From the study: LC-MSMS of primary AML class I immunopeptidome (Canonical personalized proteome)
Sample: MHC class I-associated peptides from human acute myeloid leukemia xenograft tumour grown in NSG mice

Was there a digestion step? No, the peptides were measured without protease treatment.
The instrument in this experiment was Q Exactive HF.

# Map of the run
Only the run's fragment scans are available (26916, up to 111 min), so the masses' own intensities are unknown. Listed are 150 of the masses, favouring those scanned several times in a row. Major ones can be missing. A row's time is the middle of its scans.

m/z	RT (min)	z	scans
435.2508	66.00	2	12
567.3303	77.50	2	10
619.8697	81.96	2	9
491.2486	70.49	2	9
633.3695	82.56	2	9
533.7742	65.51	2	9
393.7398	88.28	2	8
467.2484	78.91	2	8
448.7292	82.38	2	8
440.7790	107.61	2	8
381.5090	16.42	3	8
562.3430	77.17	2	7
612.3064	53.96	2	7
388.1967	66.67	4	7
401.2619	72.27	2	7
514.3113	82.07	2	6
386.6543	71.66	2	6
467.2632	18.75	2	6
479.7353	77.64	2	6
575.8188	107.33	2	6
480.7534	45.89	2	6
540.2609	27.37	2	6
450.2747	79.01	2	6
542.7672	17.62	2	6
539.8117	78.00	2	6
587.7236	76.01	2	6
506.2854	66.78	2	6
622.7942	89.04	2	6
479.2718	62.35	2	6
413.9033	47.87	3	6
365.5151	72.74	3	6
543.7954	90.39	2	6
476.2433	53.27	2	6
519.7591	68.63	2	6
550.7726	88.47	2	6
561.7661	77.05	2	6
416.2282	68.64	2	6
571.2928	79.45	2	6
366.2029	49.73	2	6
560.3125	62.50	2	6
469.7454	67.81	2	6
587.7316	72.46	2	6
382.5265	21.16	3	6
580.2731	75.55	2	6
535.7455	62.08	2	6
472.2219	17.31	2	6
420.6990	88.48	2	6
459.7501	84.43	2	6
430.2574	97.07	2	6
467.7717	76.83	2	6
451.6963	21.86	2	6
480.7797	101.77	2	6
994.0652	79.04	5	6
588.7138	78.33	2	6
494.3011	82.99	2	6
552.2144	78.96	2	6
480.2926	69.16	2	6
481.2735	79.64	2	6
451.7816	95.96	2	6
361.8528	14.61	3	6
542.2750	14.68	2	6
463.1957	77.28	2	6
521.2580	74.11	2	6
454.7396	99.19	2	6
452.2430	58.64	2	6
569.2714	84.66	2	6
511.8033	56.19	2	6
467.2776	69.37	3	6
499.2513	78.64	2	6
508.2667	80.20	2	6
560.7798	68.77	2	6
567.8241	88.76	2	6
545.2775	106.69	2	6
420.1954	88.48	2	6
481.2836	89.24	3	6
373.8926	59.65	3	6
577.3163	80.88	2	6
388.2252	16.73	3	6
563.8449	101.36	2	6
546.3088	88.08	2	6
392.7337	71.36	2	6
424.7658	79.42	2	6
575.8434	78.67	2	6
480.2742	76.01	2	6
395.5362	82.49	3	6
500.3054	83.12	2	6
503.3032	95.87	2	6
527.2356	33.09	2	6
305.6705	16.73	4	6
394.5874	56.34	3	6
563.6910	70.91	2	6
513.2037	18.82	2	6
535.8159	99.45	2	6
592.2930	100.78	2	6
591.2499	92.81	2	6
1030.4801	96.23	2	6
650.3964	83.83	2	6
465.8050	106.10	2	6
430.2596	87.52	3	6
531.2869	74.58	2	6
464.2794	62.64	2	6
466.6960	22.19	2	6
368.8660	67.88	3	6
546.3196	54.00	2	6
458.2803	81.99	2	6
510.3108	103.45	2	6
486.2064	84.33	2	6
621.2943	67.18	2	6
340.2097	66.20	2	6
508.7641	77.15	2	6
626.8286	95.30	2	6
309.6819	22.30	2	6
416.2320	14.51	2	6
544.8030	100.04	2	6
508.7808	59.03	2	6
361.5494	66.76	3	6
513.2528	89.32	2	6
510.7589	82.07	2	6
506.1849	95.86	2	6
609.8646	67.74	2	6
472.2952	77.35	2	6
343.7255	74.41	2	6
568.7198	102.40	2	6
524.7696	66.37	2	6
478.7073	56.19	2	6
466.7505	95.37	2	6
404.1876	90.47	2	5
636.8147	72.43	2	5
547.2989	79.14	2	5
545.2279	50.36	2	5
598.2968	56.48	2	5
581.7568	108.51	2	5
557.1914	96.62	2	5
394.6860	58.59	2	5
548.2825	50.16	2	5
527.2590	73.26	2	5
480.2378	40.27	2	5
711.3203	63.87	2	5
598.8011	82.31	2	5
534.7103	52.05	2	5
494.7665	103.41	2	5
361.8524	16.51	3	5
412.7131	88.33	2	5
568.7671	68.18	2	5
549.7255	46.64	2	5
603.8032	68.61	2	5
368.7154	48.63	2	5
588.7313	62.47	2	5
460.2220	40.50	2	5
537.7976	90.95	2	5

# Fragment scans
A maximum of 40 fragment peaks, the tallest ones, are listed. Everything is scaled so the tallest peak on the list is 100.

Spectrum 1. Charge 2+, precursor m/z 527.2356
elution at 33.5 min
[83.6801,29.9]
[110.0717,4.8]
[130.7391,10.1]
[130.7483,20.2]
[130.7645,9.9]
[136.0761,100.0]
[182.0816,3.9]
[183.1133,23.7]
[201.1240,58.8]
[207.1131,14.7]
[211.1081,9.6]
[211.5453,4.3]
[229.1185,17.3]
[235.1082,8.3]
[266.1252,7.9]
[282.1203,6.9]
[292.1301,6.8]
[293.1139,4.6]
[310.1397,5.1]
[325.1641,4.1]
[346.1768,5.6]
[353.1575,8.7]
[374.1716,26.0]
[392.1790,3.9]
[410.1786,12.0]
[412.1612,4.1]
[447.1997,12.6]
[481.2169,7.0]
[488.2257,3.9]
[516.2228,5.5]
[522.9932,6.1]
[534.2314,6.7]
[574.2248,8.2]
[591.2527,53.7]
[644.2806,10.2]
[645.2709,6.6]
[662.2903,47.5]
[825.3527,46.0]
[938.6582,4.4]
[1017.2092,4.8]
Leading candidate: EVYAGSHQY
Match confidence: confident, 99%
Peak identities: 110.0717: imm H; 136.0761: imm Y; 182.0816: y1; 201.1240: a2; 207.1131: int(YA-CO); 211.1081: b2-H2O; 229.1185: b2; 235.1082: int(YA); 266.1252: int(HQ); 282.1203: int(GSH); 292.1301: y2-H2O; 293.1139: y2-NH3; 310.1397: y2; 353.1575: int(SHQ); 374.1716: b3-H2O; 392.1790: b3; 410.1786: int(GSHQ); 447.1997: y3; 516.2228: y4-H2O; 534.2314: y4; 574.2248: y5-NH3; 591.2527: y5; 644.2806: y6-H2O; 662.2903: y6; 825.3527: y7

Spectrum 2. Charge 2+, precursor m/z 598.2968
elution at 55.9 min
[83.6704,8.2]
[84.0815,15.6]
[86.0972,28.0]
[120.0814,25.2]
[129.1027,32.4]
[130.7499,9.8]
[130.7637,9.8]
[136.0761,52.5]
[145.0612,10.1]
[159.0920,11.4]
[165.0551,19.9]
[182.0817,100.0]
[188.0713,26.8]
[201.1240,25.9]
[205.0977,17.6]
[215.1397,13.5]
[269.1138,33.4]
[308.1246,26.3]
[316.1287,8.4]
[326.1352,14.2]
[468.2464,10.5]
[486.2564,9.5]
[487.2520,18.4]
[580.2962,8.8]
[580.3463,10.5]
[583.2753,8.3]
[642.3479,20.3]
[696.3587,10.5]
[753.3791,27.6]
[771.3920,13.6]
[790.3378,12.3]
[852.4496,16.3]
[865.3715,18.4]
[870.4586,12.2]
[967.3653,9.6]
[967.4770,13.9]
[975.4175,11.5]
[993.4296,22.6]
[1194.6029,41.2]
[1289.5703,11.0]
Leading candidate: EVKEDIGVGSY
Match confidence: confident, 99%
Peak identities: 84.0815: imm K-NH3; 86.0972: imm L/I; 136.0761: imm Y; 145.0612: int(GS); 182.0817: y1; 201.1240: a2; 269.1138: y2; 308.1246: y3-H2O; 326.1352: y3; 468.2464: b4-H2O; 486.2564: b4; 583.2753: b5-H2O; 696.3587: b6-H2O; 753.3791: b7-H2O; 771.3920: b7; 852.4496: b8-H2O; 870.4586: b8; 967.4770: y9

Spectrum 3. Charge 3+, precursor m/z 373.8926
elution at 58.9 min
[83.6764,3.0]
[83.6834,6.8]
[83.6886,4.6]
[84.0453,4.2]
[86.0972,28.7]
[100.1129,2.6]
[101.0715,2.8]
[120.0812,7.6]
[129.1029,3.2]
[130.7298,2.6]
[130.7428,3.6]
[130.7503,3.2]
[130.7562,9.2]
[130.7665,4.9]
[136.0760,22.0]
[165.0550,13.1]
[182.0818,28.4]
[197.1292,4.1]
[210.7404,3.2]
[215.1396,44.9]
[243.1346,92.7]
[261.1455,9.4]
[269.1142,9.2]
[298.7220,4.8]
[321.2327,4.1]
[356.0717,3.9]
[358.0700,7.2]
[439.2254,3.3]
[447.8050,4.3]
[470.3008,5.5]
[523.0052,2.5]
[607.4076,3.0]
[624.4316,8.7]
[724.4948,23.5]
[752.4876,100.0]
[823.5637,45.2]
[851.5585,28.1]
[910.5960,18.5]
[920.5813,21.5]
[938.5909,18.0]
Leading candidate: RRVLVQVSY
Match confidence: confident, 99%
Peak identities: 84.0453: imm Q-NH3; 86.0972: imm L/I; 101.0715: imm Q; 136.0760: imm Y; 182.0818: y1; 269.1142: y2; 607.4076: b5-NH3; 624.4316: b5; 724.4948: a6; 752.4876: b6; 823.5637: a7; 851.5585: b7; 910.5960: a8; 920.5813: b8-H2O; 938.5909: b8

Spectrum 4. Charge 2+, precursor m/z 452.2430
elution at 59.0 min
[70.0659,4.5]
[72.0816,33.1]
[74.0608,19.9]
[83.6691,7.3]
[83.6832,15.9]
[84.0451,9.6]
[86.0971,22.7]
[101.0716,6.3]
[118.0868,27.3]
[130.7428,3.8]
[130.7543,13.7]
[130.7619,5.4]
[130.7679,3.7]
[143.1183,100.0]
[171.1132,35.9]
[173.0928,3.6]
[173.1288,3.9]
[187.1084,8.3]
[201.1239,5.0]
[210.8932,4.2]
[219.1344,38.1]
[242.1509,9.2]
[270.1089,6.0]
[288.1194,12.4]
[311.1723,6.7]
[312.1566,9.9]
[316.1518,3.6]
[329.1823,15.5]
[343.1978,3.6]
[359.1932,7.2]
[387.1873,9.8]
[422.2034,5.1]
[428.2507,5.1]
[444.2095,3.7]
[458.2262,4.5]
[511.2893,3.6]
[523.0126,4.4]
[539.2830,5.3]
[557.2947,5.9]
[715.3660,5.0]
Leading candidate: GLATDVQTV
Match confidence: confident, 99%
Peak identities: 72.0816: imm V; 74.0608: imm T; 84.0451: imm Q-NH3; 86.0971: imm L/I; 101.0716: imm Q; 118.0868: y1; 143.1183: a2; 171.1132: b2; 173.0928: int(AT); 201.1239: y2-H2O; 219.1344: y2; 242.1509: b3; 270.1089: int(ATD-H2O); 288.1194: int(ATD); 316.1518: int(TDV); 329.1823: y3-H2O; 343.1978: b4; 387.1873: int(ATDV); 428.2507: y4-H2O; 444.2095: int(TDVQ); 458.2262: b5; 539.2830: b6-H2O; 557.2947: b6; 715.3660: y7-H2O

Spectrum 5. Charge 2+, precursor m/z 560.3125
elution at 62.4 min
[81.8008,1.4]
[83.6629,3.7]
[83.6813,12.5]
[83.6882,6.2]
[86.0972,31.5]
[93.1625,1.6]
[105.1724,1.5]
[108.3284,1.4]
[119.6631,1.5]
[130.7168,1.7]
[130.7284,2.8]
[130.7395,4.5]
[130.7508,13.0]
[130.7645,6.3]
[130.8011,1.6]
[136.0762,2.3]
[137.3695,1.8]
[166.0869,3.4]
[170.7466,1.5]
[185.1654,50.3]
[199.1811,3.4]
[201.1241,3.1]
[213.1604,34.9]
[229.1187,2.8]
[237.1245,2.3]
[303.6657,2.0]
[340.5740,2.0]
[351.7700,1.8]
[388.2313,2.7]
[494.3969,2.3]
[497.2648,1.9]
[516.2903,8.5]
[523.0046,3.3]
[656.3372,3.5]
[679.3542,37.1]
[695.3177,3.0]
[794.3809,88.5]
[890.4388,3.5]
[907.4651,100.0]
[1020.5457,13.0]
Leading candidate: VLIDYQRNV
Match confidence: confident, 99%
Peak identities: 86.0972: imm L/I; 136.0762: imm Y; 185.1654: a2; 201.1241: int(ID-CO); 213.1604: b2; 229.1187: int(ID); 388.2313: y3; 516.2903: y4; 679.3542: y5; 794.3809: y6; 890.4388: y7-NH3; 907.4651: y7; 1020.5457: y8

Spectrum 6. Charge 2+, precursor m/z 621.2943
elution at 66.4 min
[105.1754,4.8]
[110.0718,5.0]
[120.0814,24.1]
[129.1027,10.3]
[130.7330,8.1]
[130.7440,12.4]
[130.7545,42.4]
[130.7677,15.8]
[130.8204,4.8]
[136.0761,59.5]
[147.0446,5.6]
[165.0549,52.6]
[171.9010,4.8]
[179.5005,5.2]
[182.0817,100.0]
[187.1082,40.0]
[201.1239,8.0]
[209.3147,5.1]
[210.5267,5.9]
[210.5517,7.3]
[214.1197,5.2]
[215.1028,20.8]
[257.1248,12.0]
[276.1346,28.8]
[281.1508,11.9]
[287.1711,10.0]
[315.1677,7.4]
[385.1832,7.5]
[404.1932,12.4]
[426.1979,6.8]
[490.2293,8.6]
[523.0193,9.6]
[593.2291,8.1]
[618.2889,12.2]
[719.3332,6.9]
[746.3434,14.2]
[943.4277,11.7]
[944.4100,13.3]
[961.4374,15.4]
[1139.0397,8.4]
Leading candidate: DVFQQQTGGVY
Match confidence: confident, 99%
Peak identities: 120.0814: imm F; 136.0761: imm Y; 182.0817: y1; 187.1082: a2; 214.1197: int(GGV); 215.1028: b2; 257.1248: int(QQ); 276.1346: int(FQ); 281.1508: y2; 315.1677: int(TGGV); 385.1832: int(QQQ); 404.1932: int(FQQ); 490.2293: b4; 618.2889: b5; 746.3434: b6; 943.4277: b9-H2O; 944.4100: b9-NH3; 961.4374: b9

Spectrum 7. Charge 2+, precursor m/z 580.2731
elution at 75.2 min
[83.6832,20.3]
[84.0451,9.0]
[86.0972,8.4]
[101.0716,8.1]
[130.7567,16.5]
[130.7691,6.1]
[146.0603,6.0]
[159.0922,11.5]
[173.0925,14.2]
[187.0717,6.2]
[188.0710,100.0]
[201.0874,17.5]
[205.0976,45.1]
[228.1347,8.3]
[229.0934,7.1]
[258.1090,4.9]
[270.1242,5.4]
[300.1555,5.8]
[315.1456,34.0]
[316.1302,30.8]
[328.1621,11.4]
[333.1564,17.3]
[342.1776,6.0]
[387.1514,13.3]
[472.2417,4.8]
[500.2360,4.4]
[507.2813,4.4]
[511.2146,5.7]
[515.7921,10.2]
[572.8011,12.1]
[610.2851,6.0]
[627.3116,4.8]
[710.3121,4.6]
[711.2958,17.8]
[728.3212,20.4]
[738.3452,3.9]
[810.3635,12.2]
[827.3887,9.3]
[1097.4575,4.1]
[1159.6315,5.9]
Leading candidate: AEGEINNVQW
Match confidence: confident, 99%
Peak identities: 84.0451: imm E-H2O; 86.0972: imm L/I; 101.0716: imm Q; 159.0922: imm W; 173.0925: a2; 187.0717: int(EG); 201.0874: b2; 205.0976: y1; 228.1347: int(IN); 229.0934: int(NN); 258.1090: b3; 300.1555: int(GEI); 315.1456: y2-H2O; 316.1302: y2-NH3; 328.1621: int(NNV); 333.1564: y2; 342.1776: int(INN); 387.1514: b4; 472.2417: a5; 500.2360: b5; 710.3121: b7-H2O; 711.2958: b7-NH3; 728.3212: b7; 810.3635: b8-NH3; 827.3887: b8

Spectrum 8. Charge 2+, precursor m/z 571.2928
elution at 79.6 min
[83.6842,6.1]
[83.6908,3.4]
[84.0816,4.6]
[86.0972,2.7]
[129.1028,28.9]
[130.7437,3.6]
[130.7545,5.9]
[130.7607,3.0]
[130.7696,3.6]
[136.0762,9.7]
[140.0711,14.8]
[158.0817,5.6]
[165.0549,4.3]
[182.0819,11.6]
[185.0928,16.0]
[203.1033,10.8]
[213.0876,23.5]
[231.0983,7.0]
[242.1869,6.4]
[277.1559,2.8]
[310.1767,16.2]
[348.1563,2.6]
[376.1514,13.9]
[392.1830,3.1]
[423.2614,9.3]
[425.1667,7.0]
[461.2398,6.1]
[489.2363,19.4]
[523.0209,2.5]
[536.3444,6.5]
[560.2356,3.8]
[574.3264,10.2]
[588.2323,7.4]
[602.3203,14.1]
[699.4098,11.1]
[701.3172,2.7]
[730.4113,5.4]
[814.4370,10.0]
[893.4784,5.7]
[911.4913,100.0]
Leading candidate: ETPDYLLKY
Match confidence: confident, 99%
Peak identities: 84.0816: imm K-NH3; 86.0972: imm L/I; 136.0762: imm Y; 182.0819: y1; 203.1033: a2; 213.0876: b2-H2O; 231.0983: b2; 242.1869: int(LK); 277.1559: int(YL); 310.1767: y2; 376.1514: int(PDY); 392.1830: int(DYL); 423.2614: y3; 425.1667: b4-H2O; 489.2363: int(PDYL); 536.3444: y4; 588.2323: b5-H2O; 602.3203: int(PDYLL); 699.4098: y5; 701.3172: b6-H2O; 730.4113: int(PDYLLK); 814.4370: y6; 893.4784: y7-H2O; 911.4913: y7

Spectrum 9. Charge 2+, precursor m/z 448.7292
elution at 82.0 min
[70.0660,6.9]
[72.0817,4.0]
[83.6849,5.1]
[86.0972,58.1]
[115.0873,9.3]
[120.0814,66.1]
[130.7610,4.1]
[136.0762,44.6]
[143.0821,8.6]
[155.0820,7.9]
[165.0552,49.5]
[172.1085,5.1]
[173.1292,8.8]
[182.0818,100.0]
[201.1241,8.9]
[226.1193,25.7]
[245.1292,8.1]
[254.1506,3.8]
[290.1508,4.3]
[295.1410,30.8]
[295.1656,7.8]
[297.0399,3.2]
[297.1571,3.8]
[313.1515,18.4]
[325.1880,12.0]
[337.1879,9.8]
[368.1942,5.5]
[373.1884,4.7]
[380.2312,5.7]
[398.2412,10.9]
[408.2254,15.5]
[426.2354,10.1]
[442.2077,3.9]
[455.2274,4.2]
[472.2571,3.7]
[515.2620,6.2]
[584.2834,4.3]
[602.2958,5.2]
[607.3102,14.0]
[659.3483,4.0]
Leading candidate: AAFPGASLY
Match confidence: confident, 99%
Peak identities: 70.0660: imm P; 86.0972: imm L/I; 115.0873: a2; 120.0814: imm F; 136.0762: imm Y; 143.0821: b2; 155.0820: int(PG); 173.1292: int(SL-CO); 182.0818: y1; 201.1241: int(SL); 226.1193: int(PGA); 245.1292: int(FP); 290.1508: b3; 295.1656: y2; 313.1515: int(PGAS); 373.1884: int(AFPG); 426.2354: int(PGASL); 515.2620: b6; 584.2834: b7-H2O; 602.2958: b7; 607.3102: y6

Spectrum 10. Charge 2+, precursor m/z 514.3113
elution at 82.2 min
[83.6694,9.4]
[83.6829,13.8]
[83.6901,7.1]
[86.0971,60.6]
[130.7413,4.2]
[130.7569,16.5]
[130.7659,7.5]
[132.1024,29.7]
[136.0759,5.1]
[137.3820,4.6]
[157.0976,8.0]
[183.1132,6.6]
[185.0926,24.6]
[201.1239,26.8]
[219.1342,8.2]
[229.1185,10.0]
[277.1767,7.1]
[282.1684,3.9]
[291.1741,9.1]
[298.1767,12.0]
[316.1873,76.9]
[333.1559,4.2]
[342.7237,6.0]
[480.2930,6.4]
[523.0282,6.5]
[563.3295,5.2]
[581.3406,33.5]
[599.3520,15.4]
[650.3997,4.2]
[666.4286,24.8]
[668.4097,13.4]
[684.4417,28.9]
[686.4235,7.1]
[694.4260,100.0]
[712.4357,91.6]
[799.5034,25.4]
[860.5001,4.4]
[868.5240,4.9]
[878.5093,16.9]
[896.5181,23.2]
Leading candidate: EVIRTLPSL
Match confidence: confident, 99%
Peak identities: 86.0971: imm L/I; 132.1024: y1; 157.0976: int(PS-CO); 185.0926: int(PS); 201.1239: a2; 219.1342: y2; 229.1185: b2; 291.1741: b5-H2O²⁺; 298.1767: y3-H2O; 316.1873: y3; 480.2930: b4-H2O; 581.3406: b5-H2O; 599.3520: b5; 668.4097: y6-H2O; 684.4417: a6; 686.4235: y6; 694.4260: b6-H2O; 712.4357: b6; 799.5034: y7; 868.5240: a8; 878.5093: b8-H2O; 896.5181: b8

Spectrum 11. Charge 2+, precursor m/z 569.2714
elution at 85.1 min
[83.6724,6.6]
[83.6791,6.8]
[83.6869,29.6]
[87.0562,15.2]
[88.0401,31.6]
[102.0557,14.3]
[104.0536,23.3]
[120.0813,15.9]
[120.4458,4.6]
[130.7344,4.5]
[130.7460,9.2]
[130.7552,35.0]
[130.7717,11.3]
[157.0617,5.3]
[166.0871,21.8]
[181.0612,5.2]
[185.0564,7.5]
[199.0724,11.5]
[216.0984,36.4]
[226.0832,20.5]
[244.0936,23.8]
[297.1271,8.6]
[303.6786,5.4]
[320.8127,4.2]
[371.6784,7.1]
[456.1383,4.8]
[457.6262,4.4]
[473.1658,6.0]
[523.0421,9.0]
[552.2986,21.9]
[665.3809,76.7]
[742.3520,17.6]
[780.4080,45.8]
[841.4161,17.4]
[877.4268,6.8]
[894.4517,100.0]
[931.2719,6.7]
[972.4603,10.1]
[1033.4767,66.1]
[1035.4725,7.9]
Leading candidate: NENDIRVMF
Match confidence: confident, 99%
Peak identities: 87.0562: a1; 88.0401: imm D; 102.0557: imm E; 104.0536: imm M; 120.0813: imm F; 166.0871: y1; 216.0984: a2; 226.0832: b2-H2O; 244.0936: b2; 297.1271: y2; 371.6784: b6²⁺; 456.1383: b4-NH3; 473.1658: b4; 552.2986: y4; 665.3809: y5; 742.3520: b6; 780.4080: y6; 841.4161: b7; 877.4268: y7-NH3; 894.4517: y7; 972.4603: b8

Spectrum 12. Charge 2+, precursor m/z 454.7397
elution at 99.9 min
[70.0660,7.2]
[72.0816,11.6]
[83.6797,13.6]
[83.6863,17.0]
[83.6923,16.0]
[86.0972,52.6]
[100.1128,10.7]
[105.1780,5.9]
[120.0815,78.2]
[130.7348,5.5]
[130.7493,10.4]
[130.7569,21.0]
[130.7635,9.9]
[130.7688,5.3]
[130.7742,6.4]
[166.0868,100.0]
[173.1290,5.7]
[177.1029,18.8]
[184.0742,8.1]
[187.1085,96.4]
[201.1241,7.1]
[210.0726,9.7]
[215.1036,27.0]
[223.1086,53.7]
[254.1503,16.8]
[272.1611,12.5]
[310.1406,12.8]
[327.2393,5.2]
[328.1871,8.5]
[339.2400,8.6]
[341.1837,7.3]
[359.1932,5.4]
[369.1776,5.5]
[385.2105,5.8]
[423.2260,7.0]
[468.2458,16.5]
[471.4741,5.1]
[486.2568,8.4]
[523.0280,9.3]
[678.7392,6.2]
Leading candidate: DVIGTLSGF
Match confidence: confident, 99%
Peak identities: 72.0816: imm V; 86.0972: imm L/I; 120.0815: imm F; 166.0868: y1; 173.1290: int(LS-CO); 187.1085: a2; 201.1241: int(LS); 215.1036: b2; 223.1086: y2; 254.1503: int(IGT-H2O); 272.1611: int(IGT); 310.1406: y3; 328.1871: b3; 359.1932: int(GTLS); 385.2105: b4; 423.2260: y4; 468.2458: b5-H2O; 486.2568: b5

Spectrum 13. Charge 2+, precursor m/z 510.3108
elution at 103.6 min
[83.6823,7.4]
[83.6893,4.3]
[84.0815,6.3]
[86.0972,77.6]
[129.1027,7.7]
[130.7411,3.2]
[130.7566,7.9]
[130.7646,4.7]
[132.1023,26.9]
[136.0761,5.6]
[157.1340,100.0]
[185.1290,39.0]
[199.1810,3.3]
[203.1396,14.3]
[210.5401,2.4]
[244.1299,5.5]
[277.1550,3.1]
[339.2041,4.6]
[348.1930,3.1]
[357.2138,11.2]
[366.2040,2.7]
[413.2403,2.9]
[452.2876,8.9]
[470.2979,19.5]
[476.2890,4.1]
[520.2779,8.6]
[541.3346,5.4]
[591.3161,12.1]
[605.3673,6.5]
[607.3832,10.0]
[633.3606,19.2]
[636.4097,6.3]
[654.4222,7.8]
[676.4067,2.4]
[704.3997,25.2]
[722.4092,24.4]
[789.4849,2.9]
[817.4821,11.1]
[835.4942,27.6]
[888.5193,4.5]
Leading candidate: ALLDKLYAL
Match confidence: confident, 99%
Peak identities: 84.0815: imm K-NH3; 86.0972: imm L/I; 132.1023: y1; 136.0761: imm Y; 157.1340: a2; 185.1290: b2; 203.1396: y2; 244.1299: int(DK); 277.1550: int(LY); 348.1930: y3-H2O; 357.2138: int(LDK); 366.2040: y3; 413.2403: b4; 470.2979: int(LLDK); 476.2890: int(KLYA); 520.2779: int(DKLY); 541.3346: b5; 607.3832: y5; 636.4097: b6-H2O; 654.4222: b6; 704.3997: y6-H2O; 722.4092: y6; 789.4849: a7; 817.4821: b7; 835.4942: y7; 888.5193: b8

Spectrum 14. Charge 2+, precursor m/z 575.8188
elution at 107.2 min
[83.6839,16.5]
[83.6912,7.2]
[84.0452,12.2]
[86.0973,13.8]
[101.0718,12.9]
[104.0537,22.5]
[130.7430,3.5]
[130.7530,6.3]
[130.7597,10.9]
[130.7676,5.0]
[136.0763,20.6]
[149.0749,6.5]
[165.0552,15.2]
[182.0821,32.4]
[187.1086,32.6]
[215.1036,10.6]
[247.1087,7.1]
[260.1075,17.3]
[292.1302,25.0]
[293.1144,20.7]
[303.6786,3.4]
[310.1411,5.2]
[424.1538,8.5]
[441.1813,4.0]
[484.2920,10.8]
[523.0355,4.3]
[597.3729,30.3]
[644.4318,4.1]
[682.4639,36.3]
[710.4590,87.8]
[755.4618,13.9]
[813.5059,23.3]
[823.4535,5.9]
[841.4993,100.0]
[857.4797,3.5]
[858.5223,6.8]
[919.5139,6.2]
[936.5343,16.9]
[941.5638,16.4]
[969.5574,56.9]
Leading candidate: DVIRLIMQY
Match confidence: confident, 99%
Peak identities: 84.0452: imm Q-NH3; 86.0973: imm L/I; 101.0718: imm Q; 104.0537: imm M; 136.0763: imm Y; 182.0821: y1; 187.1086: a2; 215.1036: b2; 260.1075: int(MQ); 292.1302: y2-H2O; 293.1144: y2-NH3; 310.1411: y2; 424.1538: y3-NH3; 441.1813: y3; 484.2920: b4; 597.3729: b5; 682.4639: a6; 710.4590: b6; 813.5059: a7; 823.4535: y6; 841.4993: b7; 919.5139: y7-NH3; 936.5343: y7; 941.5638: a8; 969.5574: b8

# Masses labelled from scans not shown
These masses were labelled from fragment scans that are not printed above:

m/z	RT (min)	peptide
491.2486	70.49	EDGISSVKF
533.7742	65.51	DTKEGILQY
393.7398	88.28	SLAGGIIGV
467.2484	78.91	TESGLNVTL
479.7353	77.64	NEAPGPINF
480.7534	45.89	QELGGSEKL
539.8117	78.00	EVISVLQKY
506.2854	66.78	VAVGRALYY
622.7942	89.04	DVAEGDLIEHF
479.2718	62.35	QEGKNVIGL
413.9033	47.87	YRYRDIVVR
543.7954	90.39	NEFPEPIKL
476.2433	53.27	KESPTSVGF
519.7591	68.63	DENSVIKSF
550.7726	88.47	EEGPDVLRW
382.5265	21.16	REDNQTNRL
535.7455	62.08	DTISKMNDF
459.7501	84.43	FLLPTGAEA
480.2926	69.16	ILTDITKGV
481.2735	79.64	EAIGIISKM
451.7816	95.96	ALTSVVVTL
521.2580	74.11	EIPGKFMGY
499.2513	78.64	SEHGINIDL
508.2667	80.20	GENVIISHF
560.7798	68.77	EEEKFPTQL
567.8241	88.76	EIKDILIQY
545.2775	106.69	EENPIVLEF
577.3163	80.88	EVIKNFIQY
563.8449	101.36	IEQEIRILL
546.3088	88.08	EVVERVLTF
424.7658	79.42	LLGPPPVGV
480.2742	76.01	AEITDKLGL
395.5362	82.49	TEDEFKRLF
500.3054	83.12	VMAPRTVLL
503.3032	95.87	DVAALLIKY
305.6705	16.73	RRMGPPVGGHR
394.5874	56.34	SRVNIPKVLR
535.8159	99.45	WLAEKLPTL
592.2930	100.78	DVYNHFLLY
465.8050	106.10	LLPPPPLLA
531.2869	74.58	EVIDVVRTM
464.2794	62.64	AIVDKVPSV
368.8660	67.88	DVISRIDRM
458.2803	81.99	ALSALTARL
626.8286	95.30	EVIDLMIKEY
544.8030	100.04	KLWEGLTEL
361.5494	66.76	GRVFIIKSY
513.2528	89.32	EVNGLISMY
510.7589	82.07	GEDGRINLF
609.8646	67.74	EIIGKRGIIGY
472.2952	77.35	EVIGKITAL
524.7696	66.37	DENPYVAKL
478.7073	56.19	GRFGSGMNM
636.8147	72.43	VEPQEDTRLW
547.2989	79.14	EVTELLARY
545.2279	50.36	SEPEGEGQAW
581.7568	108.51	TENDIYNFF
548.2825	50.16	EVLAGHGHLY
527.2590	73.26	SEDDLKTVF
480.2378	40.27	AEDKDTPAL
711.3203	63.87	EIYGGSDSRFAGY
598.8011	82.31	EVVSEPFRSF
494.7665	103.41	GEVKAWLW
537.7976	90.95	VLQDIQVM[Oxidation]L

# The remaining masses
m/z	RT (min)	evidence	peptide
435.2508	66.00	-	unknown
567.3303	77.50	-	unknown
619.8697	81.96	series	likely a PEG-type polymer or detergent, one of a series 44.026 Da apart in neutral mass
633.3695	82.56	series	likely a PEG-type polymer or detergent, one of a series 44.026 Da apart in neutral mass
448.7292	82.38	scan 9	AAFPGASLY
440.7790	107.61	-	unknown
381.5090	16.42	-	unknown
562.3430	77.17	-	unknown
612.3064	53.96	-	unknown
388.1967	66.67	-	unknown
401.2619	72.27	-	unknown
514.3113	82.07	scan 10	EVIRTLPSL
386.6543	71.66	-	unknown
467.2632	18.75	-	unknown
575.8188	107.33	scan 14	DVIRLIMQY
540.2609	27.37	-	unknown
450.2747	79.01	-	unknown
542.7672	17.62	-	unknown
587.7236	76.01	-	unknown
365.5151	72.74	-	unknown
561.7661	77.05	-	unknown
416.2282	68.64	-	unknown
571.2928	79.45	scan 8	ETPDYLLKY
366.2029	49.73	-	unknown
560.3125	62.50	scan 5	VLIDYQRNV
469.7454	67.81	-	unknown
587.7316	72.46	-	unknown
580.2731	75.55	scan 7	AEGEINNVQW
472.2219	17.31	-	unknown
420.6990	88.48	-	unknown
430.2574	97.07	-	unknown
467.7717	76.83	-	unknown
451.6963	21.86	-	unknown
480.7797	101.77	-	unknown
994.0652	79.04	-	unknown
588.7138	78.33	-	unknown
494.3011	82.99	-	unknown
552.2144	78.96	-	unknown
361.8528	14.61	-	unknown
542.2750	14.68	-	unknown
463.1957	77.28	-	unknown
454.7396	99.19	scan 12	DVIGTLSGF
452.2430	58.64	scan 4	GLATDVQTV
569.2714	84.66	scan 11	NENDIRVMF
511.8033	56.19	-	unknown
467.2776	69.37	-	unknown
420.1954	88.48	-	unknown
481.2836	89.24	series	likely a PEG-type polymer or detergent, one of a series 44.026 Da apart in neutral mass
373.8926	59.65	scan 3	RRVLVQVSY
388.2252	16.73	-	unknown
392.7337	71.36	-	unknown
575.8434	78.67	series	likely a PEG-type polymer or detergent, one of a series 44.026 Da apart in neutral mass
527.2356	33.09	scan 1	EVYAGSHQY
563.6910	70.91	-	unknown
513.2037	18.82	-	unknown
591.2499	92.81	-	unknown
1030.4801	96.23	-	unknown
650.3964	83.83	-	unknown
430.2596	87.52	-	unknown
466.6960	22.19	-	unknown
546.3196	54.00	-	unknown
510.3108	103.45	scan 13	ALLDKLYAL
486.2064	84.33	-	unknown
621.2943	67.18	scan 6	DVFQQQTGGVY
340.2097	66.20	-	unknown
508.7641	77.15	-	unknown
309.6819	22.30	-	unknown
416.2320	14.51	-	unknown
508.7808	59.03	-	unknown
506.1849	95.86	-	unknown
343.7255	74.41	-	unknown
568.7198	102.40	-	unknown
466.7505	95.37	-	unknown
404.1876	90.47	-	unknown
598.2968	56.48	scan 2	EVKEDIGVGSY
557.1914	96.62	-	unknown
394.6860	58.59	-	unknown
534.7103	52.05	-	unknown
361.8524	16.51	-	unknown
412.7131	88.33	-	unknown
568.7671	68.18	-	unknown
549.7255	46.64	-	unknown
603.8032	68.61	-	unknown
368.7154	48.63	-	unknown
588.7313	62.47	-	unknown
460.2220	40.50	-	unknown